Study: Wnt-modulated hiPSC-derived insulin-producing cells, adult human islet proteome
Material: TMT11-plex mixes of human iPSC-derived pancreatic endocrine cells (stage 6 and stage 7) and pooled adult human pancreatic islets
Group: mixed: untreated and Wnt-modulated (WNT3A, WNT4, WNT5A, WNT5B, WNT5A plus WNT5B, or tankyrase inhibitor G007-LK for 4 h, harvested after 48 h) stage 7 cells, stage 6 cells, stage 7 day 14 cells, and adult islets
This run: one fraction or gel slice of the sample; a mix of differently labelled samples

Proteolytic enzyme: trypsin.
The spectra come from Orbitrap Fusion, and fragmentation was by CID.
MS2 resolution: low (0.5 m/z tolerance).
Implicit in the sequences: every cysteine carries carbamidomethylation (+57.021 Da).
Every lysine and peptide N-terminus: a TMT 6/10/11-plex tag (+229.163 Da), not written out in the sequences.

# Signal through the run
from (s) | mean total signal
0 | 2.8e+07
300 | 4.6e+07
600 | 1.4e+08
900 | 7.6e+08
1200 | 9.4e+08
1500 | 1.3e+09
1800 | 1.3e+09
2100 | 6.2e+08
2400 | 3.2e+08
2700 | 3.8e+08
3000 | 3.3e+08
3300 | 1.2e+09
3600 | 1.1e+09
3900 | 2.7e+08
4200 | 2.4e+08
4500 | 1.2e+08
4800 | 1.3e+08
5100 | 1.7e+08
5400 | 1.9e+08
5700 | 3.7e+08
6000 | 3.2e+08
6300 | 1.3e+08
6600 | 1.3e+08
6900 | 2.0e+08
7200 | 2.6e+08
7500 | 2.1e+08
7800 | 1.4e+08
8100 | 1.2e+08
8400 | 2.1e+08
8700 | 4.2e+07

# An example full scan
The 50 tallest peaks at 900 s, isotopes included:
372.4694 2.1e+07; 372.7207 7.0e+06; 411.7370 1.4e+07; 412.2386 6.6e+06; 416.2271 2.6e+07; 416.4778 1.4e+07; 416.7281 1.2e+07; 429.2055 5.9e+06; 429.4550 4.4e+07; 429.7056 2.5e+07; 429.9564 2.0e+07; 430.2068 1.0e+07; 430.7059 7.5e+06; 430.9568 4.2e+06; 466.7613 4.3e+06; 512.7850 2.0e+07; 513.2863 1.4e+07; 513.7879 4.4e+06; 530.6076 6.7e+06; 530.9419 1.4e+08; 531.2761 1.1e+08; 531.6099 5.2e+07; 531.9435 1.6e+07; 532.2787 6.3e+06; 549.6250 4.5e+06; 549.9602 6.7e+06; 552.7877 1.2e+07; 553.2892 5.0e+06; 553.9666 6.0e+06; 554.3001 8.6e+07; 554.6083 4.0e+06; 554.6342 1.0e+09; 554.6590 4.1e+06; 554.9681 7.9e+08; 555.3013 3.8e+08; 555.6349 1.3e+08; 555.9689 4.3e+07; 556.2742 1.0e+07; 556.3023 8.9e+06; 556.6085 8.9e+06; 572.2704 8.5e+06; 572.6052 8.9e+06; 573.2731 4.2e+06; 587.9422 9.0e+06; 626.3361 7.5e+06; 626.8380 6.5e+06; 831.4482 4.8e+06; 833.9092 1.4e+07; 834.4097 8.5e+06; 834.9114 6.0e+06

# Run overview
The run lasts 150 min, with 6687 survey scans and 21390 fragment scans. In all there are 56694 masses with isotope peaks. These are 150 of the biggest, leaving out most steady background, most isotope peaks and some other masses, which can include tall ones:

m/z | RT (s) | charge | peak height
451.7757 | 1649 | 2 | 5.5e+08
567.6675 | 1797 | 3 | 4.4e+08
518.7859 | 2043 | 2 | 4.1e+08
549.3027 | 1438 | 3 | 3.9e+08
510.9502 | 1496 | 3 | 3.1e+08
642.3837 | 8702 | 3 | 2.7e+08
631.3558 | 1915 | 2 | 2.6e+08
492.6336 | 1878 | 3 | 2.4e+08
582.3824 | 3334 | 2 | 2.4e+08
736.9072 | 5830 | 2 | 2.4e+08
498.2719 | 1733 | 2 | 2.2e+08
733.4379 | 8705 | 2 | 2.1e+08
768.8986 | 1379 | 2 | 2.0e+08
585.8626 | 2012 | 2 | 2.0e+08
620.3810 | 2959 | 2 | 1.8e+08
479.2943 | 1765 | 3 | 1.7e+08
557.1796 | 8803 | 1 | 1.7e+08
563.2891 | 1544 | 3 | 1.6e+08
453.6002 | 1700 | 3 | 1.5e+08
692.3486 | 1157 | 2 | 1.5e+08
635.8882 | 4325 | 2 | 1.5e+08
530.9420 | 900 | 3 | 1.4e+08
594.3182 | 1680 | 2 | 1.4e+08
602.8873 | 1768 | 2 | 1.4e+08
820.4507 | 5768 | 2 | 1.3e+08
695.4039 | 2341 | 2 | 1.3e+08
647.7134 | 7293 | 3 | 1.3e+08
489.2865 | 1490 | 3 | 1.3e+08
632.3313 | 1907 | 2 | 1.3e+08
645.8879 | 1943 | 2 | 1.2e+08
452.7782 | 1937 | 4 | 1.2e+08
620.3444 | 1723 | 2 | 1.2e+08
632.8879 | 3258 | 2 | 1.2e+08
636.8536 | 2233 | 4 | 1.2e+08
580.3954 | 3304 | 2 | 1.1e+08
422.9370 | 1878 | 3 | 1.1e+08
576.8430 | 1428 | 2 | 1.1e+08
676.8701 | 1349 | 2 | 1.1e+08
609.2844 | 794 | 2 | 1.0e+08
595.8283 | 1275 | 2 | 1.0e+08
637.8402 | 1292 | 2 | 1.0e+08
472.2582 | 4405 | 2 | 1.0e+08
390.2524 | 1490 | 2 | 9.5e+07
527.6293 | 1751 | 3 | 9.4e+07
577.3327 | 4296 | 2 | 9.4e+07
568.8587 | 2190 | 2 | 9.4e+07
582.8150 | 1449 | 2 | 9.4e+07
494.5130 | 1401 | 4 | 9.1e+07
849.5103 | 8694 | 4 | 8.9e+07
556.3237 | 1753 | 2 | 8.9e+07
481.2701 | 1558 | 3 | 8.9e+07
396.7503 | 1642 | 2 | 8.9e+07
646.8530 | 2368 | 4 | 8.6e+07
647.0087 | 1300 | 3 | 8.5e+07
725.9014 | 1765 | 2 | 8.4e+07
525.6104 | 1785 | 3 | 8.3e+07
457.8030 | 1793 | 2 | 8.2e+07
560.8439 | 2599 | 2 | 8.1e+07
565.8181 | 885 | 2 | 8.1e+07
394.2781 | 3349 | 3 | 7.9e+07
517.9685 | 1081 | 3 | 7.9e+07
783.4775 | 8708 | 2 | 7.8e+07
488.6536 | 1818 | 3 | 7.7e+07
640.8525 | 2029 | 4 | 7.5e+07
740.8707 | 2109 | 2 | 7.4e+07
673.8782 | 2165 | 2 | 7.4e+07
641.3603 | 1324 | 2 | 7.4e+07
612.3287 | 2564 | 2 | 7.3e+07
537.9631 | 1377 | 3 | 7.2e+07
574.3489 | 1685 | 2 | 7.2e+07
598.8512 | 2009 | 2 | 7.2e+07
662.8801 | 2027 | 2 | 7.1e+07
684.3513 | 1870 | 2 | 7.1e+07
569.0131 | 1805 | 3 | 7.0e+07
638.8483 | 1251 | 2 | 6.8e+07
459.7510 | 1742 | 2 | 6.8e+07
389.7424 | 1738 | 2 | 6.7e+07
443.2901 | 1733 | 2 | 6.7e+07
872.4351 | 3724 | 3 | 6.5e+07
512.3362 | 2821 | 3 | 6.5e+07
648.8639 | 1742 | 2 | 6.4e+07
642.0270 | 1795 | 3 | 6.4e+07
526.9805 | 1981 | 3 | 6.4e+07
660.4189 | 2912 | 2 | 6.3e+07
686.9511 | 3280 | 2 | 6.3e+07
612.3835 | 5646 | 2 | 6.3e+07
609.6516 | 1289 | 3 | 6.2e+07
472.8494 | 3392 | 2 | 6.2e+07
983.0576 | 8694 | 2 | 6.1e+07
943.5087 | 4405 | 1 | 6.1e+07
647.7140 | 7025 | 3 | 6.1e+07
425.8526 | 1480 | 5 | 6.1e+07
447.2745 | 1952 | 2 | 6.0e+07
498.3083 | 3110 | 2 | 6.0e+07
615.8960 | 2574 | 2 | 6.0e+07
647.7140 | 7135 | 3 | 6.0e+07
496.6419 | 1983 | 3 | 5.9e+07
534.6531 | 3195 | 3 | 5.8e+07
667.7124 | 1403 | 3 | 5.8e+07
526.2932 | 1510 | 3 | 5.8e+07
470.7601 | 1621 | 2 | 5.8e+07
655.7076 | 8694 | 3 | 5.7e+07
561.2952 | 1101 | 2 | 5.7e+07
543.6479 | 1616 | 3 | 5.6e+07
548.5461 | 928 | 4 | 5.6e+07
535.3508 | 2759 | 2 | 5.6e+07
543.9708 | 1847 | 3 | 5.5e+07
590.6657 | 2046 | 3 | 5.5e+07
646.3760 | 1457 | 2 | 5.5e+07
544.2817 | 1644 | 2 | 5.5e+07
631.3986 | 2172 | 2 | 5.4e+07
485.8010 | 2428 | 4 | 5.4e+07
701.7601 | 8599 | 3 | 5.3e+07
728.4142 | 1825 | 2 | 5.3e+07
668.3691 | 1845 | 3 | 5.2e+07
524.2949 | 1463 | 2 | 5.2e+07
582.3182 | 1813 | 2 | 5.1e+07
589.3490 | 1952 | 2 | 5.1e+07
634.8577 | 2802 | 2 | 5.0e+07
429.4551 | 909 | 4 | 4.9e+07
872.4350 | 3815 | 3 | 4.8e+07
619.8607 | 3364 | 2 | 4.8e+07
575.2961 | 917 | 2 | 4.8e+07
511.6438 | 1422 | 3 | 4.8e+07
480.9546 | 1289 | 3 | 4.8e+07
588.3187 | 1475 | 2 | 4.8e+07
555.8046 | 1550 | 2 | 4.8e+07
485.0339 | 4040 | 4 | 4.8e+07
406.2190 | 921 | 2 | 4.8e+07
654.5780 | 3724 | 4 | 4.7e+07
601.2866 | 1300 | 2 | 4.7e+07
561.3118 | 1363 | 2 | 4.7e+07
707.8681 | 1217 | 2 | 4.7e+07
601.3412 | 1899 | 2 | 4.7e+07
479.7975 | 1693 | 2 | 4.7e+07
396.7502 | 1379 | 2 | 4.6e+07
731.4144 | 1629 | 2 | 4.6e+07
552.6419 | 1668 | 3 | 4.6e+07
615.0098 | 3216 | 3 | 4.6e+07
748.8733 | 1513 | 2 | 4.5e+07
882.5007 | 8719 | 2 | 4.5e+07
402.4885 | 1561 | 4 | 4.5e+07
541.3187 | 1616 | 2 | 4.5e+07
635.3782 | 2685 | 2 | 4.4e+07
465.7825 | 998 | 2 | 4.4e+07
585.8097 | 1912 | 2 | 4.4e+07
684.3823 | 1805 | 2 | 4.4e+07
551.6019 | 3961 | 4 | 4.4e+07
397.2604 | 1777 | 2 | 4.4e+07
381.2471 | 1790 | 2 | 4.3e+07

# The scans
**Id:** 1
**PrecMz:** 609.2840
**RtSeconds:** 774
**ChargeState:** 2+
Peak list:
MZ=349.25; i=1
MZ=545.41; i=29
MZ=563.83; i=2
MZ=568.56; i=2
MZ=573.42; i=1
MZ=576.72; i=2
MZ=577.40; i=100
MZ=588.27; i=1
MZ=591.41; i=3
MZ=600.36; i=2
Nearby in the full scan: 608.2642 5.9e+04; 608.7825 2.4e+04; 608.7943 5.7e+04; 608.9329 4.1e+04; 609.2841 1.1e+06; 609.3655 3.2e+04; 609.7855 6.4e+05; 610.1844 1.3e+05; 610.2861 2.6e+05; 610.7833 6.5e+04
Peak identities:
600.36 → p-H2O++
Potential peptides:
  FGSGM[Oxidation]NM[Oxidation]GR (prob. 0.60)
  anything else (prob. 0.40)
Protein: Heterogeneous nuclear ribonucleoprotein M (HNRNPM, P52272), if the peptide is right

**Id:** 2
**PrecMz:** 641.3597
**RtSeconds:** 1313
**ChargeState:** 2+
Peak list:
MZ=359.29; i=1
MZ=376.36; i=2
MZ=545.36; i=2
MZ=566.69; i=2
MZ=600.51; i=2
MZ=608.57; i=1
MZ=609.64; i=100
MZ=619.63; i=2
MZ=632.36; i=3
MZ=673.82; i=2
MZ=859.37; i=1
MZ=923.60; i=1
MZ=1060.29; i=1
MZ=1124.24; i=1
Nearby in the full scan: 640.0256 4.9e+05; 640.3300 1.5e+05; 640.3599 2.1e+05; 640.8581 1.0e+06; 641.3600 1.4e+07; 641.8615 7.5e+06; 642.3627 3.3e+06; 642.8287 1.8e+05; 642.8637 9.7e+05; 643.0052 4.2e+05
Peak identities:
376.36 → y1
545.36 → b3
632.36 → p-H2O++
Potential peptides:
  EGEM[Oxidation]TLK (prob. 0.90)
Protein: Proteasome subunit alpha type-4 (PSMA4, P25789)

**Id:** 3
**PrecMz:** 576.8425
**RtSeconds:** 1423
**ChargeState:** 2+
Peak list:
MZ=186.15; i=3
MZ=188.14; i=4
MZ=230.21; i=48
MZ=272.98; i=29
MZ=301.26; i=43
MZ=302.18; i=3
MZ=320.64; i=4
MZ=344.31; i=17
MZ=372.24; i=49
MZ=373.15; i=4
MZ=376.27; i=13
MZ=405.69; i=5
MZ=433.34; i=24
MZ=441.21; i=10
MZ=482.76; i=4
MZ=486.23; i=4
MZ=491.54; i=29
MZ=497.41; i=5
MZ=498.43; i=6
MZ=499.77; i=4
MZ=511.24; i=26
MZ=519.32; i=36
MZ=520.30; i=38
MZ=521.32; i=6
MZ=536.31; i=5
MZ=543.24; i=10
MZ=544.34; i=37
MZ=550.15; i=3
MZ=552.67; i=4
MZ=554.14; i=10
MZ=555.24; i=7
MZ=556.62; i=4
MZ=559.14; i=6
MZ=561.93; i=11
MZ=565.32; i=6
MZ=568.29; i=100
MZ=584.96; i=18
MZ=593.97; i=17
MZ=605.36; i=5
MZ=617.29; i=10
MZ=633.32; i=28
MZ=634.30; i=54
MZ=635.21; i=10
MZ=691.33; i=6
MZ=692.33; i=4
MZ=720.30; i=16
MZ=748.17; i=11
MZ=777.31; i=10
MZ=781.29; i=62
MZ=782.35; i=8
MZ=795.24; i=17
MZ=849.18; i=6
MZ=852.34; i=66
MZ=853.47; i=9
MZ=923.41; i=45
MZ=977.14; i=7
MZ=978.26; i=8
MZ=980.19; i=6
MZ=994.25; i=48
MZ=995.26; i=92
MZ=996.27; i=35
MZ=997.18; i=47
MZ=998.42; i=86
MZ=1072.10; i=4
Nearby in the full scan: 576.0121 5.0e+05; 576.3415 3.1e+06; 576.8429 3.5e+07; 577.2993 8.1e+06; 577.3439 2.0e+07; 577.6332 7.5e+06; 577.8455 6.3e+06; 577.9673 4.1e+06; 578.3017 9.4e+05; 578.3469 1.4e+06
Peak identities:
301.26 → b1
344.31 → a2
372.24 → b2
373.15 → b2 iso1
376.27 → y1
433.34 → y2
491.54 → a3
519.32 → b3
520.30 → y3
521.32 → y3 iso1
605.36 → a4
617.29 → y4-NH3
633.32 → b4
634.30 → y4
635.21 → y4 iso1
720.30 → b5
777.31 → b6
781.29 → y5
782.35 → y5 iso1
852.34 → y6
853.47 → y6 iso1
Potential peptides:
  AAFNSGK (prob. 0.99)
Protein: Glyceraldehyde-3-phosphate dehydrogenase (GAPDH, P04406)

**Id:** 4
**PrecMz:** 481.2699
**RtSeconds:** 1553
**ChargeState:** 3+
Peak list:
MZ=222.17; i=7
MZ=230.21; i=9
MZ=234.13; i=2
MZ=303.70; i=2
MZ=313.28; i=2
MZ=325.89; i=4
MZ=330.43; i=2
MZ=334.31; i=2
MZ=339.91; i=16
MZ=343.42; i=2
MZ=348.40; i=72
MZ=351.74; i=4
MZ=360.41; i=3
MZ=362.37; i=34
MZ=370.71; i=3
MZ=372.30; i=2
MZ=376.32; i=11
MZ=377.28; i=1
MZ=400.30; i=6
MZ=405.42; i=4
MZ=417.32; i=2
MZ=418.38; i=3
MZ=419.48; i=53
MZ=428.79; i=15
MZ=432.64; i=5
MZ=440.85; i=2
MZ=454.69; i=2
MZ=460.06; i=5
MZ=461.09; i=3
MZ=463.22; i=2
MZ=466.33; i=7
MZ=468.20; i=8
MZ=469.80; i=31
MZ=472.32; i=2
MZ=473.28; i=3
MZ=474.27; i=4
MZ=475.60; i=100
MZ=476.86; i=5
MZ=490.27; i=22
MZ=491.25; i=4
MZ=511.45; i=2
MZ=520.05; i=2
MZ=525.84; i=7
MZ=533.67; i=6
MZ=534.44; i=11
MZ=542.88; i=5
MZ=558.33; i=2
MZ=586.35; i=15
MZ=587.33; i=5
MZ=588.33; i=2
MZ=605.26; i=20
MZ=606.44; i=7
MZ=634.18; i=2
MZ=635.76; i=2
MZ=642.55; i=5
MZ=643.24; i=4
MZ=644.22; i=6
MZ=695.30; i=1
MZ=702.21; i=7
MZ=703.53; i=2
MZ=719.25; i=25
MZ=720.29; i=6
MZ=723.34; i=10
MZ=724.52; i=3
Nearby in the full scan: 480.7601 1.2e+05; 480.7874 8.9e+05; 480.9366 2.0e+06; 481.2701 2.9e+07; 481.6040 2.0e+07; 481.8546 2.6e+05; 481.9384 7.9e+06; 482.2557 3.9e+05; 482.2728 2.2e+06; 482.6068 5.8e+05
Peak identities:
348.40 → y6+++
362.37 → b4++
376.32 → y1
377.28 → y1 iso1
400.30 → b2
419.48 → b5++
428.79 → y5++
473.28 → y2-NH3
475.60 → p-H2O+++
490.27 → y2
491.25 → y2 iso1
558.33 → a3
586.35 → b3
605.26 → y3
606.44 → y3 iso1
719.25 → y4
720.29 → y4 iso1
723.34 → b4
724.52 → b4 iso1
Potential peptides:
  GIWHNDNK (prob. 0.99)
Protein: Creatine kinase B-type (CKB, P12277) (or a close relative)

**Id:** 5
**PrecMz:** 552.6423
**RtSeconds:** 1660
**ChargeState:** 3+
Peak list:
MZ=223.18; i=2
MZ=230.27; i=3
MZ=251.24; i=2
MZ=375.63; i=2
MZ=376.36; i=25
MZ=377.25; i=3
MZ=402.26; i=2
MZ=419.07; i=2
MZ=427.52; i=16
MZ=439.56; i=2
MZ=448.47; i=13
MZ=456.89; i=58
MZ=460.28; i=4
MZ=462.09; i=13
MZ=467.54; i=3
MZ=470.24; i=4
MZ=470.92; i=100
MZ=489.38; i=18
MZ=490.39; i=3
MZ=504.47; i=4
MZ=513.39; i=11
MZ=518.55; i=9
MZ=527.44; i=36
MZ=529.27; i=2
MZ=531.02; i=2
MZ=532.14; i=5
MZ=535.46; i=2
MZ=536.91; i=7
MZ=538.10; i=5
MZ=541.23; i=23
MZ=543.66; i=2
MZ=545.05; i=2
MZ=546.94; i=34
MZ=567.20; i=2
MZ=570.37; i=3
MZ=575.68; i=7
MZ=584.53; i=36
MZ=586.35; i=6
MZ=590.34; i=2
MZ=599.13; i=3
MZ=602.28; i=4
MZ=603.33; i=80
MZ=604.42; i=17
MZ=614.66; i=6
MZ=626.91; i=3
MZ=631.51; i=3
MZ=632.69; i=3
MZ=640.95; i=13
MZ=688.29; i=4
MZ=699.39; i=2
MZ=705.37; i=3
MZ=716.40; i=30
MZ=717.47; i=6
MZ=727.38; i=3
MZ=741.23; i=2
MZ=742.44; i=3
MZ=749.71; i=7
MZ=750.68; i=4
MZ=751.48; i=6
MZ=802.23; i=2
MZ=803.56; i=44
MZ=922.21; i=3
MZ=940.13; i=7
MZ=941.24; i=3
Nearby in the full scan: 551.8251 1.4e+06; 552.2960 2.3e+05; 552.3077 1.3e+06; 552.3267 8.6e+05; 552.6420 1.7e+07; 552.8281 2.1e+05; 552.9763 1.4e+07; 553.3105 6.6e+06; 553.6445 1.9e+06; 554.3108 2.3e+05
Peak identities:
376.36 → y1
377.25 → y1 iso1
427.52 → y5++
460.28 → b2
462.09 → b6-H2O++ or b6-NH3++
470.92 → b6++
489.38 → y2
490.39 → y2 iso1
527.44 → b7++
546.94 → p-H2O+++
584.53 → b8++
586.35 → y3-NH3
603.33 → y3
604.42 → y3 iso1
640.95 → b9++
688.29 → b4
716.40 → y4
717.47 → y4 iso1
803.56 → b5
Potential peptides:
  TENNDHINLK (prob. 0.99)
Protein: Small ubiquitin-related modifier 2 (SUMO2, P61956)

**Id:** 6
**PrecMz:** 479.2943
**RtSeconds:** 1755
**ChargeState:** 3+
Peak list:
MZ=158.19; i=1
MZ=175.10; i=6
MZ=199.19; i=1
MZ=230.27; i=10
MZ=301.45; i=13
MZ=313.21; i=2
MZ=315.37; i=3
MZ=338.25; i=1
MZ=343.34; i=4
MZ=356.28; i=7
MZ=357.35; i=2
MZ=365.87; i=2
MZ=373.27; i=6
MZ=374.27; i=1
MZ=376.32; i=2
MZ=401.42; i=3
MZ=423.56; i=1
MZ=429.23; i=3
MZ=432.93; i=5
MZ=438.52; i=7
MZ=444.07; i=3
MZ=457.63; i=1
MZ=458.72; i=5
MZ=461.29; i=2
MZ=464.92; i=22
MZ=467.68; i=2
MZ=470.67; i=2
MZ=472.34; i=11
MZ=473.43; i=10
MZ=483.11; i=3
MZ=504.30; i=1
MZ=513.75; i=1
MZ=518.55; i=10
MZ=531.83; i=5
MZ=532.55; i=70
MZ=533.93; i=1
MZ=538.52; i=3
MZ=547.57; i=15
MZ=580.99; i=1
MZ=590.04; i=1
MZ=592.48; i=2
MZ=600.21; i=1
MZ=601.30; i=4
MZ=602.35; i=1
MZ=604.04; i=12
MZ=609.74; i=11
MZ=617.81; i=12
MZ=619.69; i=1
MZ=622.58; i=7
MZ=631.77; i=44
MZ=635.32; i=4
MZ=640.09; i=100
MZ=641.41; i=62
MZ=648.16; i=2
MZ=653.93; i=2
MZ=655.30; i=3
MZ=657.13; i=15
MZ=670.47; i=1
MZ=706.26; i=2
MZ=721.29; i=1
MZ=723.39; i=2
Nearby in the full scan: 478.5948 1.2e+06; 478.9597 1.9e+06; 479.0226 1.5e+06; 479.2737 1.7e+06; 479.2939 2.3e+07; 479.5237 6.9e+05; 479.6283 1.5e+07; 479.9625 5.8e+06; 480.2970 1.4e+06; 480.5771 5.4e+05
Peak identities:
175.10 → y1
315.37 → a1
343.34 → b1
356.28 → y3-NH3
357.35 → y3-NH3 iso1
365.87 → y4++
373.27 → y3
374.27 → y3 iso1
401.42 → y5++
472.34 → b2
483.11 → y6++
532.55 → b5++
547.57 → y7++
631.77 → b7++
635.32 → b3
Potential peptides:
  IEYAKPTR (prob. 0.99)
Protein: Heterogeneous nuclear ribonucleoprotein L (HNRNPL, P14866)

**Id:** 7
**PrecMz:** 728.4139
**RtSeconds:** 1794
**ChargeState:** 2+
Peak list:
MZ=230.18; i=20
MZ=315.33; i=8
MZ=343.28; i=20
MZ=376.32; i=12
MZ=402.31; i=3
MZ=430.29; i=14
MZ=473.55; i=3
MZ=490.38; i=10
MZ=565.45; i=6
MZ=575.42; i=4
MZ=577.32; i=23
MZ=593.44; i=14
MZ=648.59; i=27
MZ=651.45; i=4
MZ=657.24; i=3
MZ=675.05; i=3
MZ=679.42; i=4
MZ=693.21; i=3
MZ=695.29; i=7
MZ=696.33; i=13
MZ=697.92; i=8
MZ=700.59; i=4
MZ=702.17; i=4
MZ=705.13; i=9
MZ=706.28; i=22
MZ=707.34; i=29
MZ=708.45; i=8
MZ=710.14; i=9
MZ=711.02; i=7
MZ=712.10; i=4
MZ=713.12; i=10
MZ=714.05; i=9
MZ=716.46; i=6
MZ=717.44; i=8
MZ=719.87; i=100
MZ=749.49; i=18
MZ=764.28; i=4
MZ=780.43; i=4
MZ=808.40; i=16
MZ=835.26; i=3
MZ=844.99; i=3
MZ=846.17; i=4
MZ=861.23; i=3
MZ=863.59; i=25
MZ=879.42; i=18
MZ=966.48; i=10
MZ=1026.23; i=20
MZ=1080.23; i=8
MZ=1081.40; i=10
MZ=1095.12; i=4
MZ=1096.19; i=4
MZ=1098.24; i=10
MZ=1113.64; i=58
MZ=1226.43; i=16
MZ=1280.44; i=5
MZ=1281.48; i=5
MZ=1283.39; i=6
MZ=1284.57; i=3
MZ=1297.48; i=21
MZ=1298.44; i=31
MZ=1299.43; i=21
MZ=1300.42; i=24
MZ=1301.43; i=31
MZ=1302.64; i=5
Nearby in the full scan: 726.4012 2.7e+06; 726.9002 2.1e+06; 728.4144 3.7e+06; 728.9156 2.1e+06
Peak identities:
315.33 → a1
343.28 → b1
376.32 → y1
402.31 → a2
430.29 → b2
490.38 → y2
565.45 → a3
575.42 → b3-H2O
577.32 → y3
593.44 → b3
648.59 → y4
679.42 → a4
707.34 → b4
708.45 → b4 iso1
749.49 → y5
780.43 → a5
808.40 → b5
863.59 → y6
879.42 → b6
966.48 → b7
1113.64 → y8
Potential peptides:
  LSYNTASNK (prob. 0.99)
Protein: Large ribosomal subunit protein eL34 (RPL34, P49207)

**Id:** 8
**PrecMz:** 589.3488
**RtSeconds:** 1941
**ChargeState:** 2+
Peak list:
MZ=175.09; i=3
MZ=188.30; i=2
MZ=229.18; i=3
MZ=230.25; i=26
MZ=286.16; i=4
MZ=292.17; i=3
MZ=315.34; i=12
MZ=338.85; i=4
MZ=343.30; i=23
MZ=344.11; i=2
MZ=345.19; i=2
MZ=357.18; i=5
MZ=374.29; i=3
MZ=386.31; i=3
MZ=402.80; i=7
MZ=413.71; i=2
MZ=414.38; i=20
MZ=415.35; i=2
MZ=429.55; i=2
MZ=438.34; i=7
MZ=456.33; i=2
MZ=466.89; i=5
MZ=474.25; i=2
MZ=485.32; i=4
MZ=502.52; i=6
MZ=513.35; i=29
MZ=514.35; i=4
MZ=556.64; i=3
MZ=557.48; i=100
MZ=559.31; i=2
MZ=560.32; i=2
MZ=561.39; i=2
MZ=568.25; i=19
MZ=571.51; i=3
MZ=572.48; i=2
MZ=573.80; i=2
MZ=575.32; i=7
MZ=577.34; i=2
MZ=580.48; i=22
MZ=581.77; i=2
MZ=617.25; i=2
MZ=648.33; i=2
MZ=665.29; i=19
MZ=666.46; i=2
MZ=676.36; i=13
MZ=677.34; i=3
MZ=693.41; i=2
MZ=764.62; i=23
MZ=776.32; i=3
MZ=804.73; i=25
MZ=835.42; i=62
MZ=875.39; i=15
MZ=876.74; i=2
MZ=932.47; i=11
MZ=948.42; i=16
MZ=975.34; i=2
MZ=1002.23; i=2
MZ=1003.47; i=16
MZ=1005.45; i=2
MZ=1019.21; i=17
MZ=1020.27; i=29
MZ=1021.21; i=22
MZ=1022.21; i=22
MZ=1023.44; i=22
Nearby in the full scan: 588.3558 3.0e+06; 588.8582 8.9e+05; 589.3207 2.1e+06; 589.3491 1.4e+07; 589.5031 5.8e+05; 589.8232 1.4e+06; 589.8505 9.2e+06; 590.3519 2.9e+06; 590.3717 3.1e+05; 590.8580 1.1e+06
Peak identities:
175.09 → y1
229.18 → y2-NH3
286.16 → y3-NH3
315.34 → a1
343.30 → b1
357.18 → y4-NH3
374.29 → y4
386.31 → a2
414.38 → b2
415.35 → b2 iso1
513.35 → b3
514.35 → b3 iso1
580.48 → p-H2O++
665.29 → y6
666.46 → y6 iso1
676.36 → b4
677.34 → b4 iso1
764.62 → y7
835.42 → y8
875.39 → b6
932.47 → b7
1003.47 → b8
Potential peptides:
  LAVYQAGAR (prob. 0.99)
Protein: Apolipoprotein E (APOE, P02649)

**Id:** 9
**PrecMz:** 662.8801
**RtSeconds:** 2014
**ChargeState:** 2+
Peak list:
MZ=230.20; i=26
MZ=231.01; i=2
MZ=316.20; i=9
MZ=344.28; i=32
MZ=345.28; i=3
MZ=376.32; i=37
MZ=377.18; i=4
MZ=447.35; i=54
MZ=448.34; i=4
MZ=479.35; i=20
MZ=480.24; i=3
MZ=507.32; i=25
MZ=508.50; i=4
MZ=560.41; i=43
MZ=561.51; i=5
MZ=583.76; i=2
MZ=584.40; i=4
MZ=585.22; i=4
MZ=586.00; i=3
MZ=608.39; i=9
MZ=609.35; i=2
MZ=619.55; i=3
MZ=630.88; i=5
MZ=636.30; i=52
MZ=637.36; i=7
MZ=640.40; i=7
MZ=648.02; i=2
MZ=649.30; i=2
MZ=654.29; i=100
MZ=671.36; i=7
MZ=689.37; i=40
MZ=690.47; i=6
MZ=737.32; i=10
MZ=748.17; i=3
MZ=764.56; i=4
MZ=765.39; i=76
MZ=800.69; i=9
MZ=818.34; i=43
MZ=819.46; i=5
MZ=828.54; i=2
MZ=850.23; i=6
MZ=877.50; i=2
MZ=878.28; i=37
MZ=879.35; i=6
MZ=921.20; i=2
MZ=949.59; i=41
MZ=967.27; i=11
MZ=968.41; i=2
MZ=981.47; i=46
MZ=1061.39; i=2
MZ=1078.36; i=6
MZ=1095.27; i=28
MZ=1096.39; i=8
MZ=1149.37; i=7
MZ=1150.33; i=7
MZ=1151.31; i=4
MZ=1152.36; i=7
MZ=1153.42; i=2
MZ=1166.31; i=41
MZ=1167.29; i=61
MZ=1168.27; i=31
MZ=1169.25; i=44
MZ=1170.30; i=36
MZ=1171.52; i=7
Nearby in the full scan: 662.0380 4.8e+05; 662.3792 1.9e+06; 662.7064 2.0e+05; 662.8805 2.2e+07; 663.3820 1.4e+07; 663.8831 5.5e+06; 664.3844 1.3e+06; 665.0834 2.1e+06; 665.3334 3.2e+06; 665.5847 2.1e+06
Peak identities:
316.20 → a1
344.28 → b1
376.32 → y1
377.18 → y1 iso1
447.35 → y2
448.34 → y2 iso1
479.35 → a2
507.32 → b2
508.50 → b2 iso1
560.41 → y3
561.51 → y3 iso1
608.39 → a3
636.30 → b3
637.36 → b3 iso1
654.29 → p-H2O++
671.36 → y4-H2O
689.37 → y4
690.47 → y4 iso1
737.32 → a4
765.39 → b4
818.34 → y5
819.46 → y5 iso1
949.59 → b6
981.47 → y6
Potential peptides:
  NYEEIAK (prob. 0.99)
Protein: Transmembrane emp24 domain-containing protein 10 (TMED10, P49755)

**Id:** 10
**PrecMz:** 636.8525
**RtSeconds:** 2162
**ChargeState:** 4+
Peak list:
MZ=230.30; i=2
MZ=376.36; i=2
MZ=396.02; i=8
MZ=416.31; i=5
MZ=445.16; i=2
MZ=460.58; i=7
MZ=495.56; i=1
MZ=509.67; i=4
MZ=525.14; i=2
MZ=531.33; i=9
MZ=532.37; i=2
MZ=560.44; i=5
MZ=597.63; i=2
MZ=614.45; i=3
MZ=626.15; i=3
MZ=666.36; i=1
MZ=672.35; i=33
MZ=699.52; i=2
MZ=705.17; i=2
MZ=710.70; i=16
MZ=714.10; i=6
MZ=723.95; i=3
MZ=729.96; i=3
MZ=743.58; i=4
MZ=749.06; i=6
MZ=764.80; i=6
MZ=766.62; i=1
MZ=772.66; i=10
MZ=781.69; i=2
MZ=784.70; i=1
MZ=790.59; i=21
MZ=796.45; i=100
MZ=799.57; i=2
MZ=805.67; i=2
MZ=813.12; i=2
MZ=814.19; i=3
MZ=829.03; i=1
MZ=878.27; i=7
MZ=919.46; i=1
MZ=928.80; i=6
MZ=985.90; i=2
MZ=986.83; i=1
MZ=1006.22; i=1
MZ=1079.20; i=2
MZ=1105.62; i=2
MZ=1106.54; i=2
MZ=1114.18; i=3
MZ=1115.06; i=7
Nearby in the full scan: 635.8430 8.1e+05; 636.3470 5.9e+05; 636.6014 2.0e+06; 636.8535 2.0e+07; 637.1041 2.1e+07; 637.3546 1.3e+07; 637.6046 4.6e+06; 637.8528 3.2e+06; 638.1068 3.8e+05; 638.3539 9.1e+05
Peak identities:
396.02 → y3++
416.31 → b2
460.58 → y4++
531.33 → b3
532.37 → b3 iso1
672.35 → y11+++
710.70 → y12+++
764.80 → y9++
772.66 → y3-H2O
790.59 → y3
878.27 → b11++
Potential peptides:
  ADDKETCFAEEGKK (prob. 0.99)
Protein: Albumin (ALB, P02768)

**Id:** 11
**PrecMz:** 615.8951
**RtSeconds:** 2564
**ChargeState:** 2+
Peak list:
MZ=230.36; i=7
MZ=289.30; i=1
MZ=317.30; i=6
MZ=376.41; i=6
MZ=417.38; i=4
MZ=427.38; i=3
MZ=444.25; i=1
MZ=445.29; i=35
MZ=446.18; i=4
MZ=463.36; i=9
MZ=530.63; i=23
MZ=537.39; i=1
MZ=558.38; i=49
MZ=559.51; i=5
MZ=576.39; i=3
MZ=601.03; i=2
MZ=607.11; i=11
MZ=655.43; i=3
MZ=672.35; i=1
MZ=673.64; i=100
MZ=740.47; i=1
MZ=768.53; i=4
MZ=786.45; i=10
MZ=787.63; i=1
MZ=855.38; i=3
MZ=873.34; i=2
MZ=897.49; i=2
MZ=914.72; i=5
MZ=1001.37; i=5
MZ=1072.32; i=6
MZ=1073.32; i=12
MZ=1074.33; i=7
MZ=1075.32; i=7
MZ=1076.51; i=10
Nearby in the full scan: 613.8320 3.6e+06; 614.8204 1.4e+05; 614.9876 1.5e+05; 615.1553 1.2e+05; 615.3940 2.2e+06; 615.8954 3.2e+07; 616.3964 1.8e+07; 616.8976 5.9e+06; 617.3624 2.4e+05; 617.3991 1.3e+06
Peak identities:
289.30 → a1
317.30 → b1
376.41 → y1
417.38 → a2
427.38 → b2-H2O
445.29 → b2
446.18 → b2 iso1
463.36 → y2
530.63 → a3
558.38 → b3
576.39 → y3
607.11 → p-H2O++
673.64 → y4
786.45 → y5
787.63 → y5 iso1
855.38 → b6
897.49 → y6-NH3
914.72 → y6
Potential peptides:
  SQIPLSK (prob. 0.99)
Protein: X-ray repair cross-complementing protein 5 (XRCC5, P13010)

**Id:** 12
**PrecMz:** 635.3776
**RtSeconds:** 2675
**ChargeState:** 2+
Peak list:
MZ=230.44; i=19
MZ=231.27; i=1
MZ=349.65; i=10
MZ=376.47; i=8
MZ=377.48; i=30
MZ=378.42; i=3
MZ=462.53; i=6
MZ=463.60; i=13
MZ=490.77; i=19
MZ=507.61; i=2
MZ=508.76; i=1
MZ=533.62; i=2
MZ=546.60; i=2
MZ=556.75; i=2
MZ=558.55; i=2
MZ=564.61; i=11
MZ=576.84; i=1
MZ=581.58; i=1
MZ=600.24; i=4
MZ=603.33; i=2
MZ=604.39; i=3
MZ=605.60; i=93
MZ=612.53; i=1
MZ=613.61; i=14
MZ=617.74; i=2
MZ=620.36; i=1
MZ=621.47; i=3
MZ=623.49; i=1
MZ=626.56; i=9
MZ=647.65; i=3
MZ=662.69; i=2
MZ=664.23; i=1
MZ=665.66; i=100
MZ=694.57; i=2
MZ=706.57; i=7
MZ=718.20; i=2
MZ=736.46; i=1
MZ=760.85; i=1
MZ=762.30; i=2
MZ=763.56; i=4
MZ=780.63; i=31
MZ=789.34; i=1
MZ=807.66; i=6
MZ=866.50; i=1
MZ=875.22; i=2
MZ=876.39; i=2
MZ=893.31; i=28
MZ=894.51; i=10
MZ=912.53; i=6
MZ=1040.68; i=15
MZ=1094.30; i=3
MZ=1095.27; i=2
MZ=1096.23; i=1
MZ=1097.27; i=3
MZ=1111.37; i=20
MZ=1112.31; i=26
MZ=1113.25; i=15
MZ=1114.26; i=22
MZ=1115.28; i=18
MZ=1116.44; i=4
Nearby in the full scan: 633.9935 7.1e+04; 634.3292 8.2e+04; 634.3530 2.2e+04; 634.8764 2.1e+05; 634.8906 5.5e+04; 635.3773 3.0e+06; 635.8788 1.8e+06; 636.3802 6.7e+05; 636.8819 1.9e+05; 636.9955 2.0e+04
Peak identities:
376.47 → y1
377.48 → b1
378.42 → b1 iso1
462.53 → a2
463.60 → y2
564.61 → y3
605.60 → b3
626.56 → p-H2O++
647.65 → y4-H2O
665.66 → y4
706.57 → b4
763.56 → y5-NH3
780.63 → y5
807.66 → b5
Potential peptides:
  FIDTTSK (prob. 0.99)
Protein: Large ribosomal subunit protein uL3 (RPL3, P39023) (or a close relative)

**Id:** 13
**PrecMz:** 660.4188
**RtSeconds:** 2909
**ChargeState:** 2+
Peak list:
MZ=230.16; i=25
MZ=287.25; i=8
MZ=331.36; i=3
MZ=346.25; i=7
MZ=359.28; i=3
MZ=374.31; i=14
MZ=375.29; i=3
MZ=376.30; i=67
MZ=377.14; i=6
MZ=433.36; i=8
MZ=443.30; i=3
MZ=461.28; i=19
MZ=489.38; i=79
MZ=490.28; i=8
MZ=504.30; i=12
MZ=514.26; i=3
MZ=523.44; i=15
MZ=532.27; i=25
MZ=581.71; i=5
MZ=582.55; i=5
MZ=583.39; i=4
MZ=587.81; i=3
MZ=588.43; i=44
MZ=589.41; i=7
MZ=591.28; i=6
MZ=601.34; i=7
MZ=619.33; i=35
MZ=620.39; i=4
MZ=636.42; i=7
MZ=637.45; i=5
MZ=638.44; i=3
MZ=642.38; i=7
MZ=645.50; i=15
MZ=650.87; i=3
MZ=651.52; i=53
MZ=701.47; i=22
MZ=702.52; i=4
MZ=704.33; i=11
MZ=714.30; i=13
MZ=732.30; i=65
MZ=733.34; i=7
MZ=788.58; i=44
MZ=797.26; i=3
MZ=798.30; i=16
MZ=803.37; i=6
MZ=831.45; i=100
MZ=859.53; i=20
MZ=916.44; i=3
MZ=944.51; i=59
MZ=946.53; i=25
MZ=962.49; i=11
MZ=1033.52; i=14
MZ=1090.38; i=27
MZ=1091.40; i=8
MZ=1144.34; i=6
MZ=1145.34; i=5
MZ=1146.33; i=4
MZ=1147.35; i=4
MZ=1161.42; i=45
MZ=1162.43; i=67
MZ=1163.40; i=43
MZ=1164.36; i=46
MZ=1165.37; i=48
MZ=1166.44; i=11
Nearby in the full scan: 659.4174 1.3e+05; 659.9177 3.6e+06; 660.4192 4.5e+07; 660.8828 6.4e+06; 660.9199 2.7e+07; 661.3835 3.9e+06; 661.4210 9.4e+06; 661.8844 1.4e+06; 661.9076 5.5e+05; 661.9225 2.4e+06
Peak identities:
287.25 → b1
346.25 → a2
359.28 → y1-NH3
374.31 → b2
375.29 → b2 iso1
376.30 → y1
377.14 → y1 iso1
433.36 → a3
443.30 → b3-H2O
461.28 → b3
489.38 → y2
490.28 → y2 iso1
504.30 → a4
514.26 → b4-H2O
532.27 → b4
588.43 → y3
589.41 → y3 iso1
591.28 → a5
601.34 → b5-H2O
619.33 → b5
620.39 → b5 iso1
651.52 → p-H2O++
701.47 → y4
702.52 → y4 iso1
714.30 → b6-H2O
732.30 → b6
733.34 → b6 iso1
788.58 → y5
831.45 → b7
859.53 → y6
944.51 → b8
946.53 → y7
1033.52 → y8
Potential peptides:
  GSSASLVLK (prob. 0.99)
Protein: Solute carrier family 25 member 3 (SLC25A3, Q00325)

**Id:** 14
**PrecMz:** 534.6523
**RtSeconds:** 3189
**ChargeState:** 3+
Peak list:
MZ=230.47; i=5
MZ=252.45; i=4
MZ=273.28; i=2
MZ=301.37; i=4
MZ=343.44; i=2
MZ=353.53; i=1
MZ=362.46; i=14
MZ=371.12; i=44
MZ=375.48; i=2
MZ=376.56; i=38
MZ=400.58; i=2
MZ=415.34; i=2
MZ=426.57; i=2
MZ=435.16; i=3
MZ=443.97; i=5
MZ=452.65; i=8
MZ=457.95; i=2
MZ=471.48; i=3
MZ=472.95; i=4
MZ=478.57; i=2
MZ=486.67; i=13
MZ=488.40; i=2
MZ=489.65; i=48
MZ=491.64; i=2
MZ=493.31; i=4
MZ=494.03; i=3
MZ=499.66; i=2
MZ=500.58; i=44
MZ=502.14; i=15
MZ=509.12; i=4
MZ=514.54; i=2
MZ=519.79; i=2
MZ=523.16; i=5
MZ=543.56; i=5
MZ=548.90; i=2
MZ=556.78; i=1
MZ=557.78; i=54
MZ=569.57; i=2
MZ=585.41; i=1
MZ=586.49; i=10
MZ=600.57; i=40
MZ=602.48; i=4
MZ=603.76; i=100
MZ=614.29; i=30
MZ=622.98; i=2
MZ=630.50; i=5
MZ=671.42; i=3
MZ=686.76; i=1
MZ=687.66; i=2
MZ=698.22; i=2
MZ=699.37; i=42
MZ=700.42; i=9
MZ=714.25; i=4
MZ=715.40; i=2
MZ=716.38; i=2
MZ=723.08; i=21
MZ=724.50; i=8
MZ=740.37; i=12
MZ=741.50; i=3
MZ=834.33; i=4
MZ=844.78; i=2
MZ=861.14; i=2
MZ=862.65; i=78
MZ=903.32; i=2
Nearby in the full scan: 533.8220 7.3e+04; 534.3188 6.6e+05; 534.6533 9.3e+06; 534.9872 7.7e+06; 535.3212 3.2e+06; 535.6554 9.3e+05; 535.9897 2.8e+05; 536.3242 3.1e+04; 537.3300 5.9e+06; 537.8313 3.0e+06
Peak identities:
371.12 → y4++
376.56 → y1
452.65 → y5++
471.48 → b3
489.65 → y2
500.58 → b7++
502.14 → y6++
557.78 → b8++
586.49 → y3-NH3
600.57 → b4
603.76 → y3
614.29 → b9++
630.50 → y9++
699.37 → b5
700.42 → b5 iso1
740.37 → y4
741.50 → y4 iso1
862.65 → b6
Potential peptides:
  IGAEVYHNLK (prob. 0.99)
Protein: Alpha-enolase (ENO1, P06733)

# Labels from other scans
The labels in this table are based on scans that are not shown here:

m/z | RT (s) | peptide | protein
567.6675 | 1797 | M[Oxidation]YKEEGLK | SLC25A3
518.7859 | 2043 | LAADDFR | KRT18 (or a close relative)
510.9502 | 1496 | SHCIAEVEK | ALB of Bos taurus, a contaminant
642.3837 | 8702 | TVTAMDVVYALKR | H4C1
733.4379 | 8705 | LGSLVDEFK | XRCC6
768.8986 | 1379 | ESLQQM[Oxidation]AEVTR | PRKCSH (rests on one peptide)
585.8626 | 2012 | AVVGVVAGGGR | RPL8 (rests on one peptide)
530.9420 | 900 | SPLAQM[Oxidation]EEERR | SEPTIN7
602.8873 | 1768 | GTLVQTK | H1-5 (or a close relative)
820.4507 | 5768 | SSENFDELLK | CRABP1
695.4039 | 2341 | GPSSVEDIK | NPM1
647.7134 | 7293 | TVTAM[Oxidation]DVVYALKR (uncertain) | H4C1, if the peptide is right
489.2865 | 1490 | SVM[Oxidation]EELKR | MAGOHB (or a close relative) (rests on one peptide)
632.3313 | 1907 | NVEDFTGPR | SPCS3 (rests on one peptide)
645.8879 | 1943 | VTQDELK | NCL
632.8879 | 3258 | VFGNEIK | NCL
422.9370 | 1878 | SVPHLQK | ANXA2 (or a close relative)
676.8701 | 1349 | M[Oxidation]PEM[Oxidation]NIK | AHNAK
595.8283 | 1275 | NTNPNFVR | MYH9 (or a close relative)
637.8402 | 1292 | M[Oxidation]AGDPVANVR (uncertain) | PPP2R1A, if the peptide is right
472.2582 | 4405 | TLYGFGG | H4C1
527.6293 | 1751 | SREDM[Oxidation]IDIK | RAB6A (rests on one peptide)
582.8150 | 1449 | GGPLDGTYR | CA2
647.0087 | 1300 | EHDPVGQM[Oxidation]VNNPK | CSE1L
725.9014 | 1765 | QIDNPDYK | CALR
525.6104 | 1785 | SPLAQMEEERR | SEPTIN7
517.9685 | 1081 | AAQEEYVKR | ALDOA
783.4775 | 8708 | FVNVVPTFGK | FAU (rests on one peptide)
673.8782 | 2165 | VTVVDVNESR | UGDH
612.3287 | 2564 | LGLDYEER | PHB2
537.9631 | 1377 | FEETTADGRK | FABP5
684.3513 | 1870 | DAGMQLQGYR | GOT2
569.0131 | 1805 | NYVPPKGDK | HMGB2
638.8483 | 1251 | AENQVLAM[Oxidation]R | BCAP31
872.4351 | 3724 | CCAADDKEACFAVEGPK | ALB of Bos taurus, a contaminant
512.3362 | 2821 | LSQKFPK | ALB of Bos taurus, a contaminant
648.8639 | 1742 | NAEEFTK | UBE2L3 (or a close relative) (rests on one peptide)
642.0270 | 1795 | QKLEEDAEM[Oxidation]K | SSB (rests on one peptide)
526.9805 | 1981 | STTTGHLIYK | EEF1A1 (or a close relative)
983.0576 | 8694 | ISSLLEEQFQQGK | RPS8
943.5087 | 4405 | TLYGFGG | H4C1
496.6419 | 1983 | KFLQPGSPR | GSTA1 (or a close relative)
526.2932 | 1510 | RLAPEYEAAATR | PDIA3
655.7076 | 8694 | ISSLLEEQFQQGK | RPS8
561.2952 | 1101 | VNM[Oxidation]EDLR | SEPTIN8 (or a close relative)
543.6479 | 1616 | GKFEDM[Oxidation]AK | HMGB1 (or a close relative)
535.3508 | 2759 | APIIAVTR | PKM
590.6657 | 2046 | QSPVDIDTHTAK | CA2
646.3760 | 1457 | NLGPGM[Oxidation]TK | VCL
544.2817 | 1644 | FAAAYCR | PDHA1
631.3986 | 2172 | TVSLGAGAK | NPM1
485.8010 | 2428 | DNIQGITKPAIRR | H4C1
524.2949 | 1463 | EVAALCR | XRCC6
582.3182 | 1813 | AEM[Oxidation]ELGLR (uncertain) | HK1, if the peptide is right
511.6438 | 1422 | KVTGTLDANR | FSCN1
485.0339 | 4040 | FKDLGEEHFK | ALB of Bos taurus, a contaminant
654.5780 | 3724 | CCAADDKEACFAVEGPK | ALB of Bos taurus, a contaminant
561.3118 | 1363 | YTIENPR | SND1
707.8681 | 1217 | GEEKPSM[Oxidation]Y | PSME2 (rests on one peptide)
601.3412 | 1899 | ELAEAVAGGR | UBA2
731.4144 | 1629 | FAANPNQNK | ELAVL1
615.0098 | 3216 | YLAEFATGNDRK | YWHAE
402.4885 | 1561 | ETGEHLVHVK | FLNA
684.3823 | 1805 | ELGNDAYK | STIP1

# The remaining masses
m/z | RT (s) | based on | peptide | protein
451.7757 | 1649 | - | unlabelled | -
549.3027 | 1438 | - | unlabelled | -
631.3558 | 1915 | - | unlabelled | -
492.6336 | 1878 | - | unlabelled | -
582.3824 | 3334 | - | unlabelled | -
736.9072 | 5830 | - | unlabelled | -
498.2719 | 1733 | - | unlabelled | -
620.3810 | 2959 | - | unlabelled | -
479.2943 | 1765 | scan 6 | IEYAKPTR | HNRNPL
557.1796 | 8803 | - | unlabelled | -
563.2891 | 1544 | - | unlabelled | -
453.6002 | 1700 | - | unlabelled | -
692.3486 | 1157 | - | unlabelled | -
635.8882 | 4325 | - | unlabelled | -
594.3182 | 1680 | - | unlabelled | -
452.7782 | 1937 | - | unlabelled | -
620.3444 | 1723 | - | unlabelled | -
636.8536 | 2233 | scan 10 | ADDKETCFAEEGKK | ALB
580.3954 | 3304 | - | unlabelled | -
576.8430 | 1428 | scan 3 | AAFNSGK | GAPDH
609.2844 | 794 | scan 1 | FGSGM[Oxidation]NM[Oxidation]GR (uncertain) | HNRNPM, if the peptide is right
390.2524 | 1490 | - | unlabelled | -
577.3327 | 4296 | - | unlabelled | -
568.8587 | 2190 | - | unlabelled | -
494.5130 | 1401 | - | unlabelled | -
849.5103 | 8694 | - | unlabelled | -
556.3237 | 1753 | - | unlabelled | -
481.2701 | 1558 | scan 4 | GIWHNDNK | CKB (or a close relative)
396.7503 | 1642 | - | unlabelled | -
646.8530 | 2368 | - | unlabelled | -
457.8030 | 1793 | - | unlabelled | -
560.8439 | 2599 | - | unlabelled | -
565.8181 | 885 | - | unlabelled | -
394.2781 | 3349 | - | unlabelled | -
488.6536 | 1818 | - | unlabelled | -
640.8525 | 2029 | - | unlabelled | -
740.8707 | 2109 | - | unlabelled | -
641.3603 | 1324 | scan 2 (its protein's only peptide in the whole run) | EGEM[Oxidation]TLK | PSMA4 (rests on one peptide)
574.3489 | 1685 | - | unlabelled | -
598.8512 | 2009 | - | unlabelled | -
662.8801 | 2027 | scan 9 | NYEEIAK | TMED10
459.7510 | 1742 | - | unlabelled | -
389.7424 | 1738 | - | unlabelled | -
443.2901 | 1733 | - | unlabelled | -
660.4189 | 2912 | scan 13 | GSSASLVLK | SLC25A3
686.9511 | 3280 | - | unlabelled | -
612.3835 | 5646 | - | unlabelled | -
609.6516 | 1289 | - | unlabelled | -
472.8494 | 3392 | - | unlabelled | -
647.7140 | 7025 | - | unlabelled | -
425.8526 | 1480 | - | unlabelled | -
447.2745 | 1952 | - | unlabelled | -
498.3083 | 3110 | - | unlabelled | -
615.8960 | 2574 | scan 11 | SQIPLSK | XRCC5
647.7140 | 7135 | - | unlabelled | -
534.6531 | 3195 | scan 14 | IGAEVYHNLK | ENO1
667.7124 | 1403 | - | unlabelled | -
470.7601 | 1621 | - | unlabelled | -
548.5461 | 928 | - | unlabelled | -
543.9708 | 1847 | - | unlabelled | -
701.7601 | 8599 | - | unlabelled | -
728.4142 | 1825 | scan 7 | LSYNTASNK | RPL34
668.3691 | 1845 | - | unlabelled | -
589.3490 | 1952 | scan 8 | LAVYQAGAR | APOE
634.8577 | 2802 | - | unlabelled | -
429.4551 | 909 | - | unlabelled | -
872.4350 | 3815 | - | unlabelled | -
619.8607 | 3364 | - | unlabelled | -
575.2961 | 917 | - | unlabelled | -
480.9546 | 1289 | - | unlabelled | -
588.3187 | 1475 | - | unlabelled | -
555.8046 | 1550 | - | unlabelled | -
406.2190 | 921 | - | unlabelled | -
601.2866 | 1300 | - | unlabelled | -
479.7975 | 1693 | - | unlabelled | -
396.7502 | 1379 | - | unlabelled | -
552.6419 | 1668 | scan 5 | TENNDHINLK | SUMO2
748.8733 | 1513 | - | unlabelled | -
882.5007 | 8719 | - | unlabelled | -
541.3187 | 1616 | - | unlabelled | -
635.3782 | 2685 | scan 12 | FIDTTSK | RPL3 (or a close relative)
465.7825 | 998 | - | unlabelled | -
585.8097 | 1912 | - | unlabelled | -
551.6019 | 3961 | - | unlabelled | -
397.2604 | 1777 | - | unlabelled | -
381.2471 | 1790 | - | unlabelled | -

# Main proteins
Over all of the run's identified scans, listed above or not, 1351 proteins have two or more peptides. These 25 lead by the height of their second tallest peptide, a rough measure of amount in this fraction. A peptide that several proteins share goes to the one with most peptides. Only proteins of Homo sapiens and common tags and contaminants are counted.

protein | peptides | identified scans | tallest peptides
Actin, cytoplasmic 2 (ACTG1, P63261) (or a close relative) | 11 | 45 | 1.0e+09 2.7e+08 3.8e+07
Histone H2A type 1-D (H2AC7, P20671) (or a close relative) | 6 | 42 | 1.0e+09 2.1e+08 1.2e+07
Nucleolin (NCL, P19338) | 6 | 6 | 1.2e+08 1.2e+08 1.2e+07
Histone H4 (H4C1, P62805) | 7 | 15 | 2.7e+08 1.0e+08 5.4e+07
Albumin (ALB, P02769, Bos taurus), a common contaminant | 18 | 38 | 3.1e+08 6.5e+07 6.5e+07
Solute carrier family 25 member 3 (SLC25A3, Q00325) | 3 | 5 | 4.4e+08 6.3e+07 1.5e+05
Non-POU domain-containing octamer-binding protein (NONO, Q15233) | 5 | 9 | 1.2e+08 6.2e+07 1.3e+07
Small ribosomal subunit protein eS8 (RPS8, P62241) | 3 | 3 | 6.5e+07 6.1e+07 5.2e+05
Carbonic anhydrase 2 (CA2, P00918) | 4 | 5 | 9.4e+07 5.5e+07 9.1e+06
Nucleophosmin (NPM1, P06748) | 3 | 3 | 1.3e+08 5.4e+07 1.4e+07
Spectrin beta chain, non-erythrocytic 1 (SPTBN1, Q01082) | 20 | 28 | 5.3e+07 5.2e+07 2.2e+07
X-ray repair cross-complementing protein 6 (XRCC6, P12956) | 7 | 10 | 2.1e+08 5.2e+07 5.4e+06
Protein disulfide-isomerase A3 (PDIA3, P30101) | 5 | 10 | 5.8e+07 4.2e+07 3.4e+07
Heterogeneous nuclear ribonucleoprotein M (HNRNPM, P52272) | 4 | 12 | 1.0e+08 4.1e+07 1.4e+07
Lamin-B1 (LMNB1, P20700) | 6 | 6 | 4.2e+07 4.0e+07 1.1e+07
14-3-3 protein epsilon (YWHAE, P62258) | 7 | 21 | 4.6e+07 3.8e+07 3.7e+07
Large ribosomal subunit protein uL3 (RPL3, P39023) | 4 | 5 | 4.4e+07 3.7e+07 9.1e+06
Keratin, type I cytoskeletal 18 (KRT18, P05783) | 10 | 12 | 4.1e+08 3.5e+07 1.2e+07
Fructose-bisphosphate aldolase A (ALDOA, P04075) | 5 | 5 | 7.9e+07 3.5e+07 4.0e+06
ATP-dependent RNA helicase A (DHX9, Q08211) | 4 | 5 | 3.5e+07 3.3e+07 1.9e+06
Filamin-A (FLNA, P21333) | 13 | 16 | 4.5e+07 3.2e+07 1.4e+07
Glutathione S-transferase A1 (GSTA1, P08263) | 2 | 2 | 5.9e+07 3.0e+07
Endoplasmin (HSP90B1, P14625) | 9 | 17 | 4.0e+07 2.8e+07 1.8e+07
Stress-70 protein, mitochondrial (HSPA9, P38646) | 6 | 7 | 2.9e+07 2.5e+07 1.2e+07
Cytoplasmic dynein 1 heavy chain 1 (DYNC1H1, Q14204) | 22 | 23 | 2.6e+07 2.4e+07 2.0e+07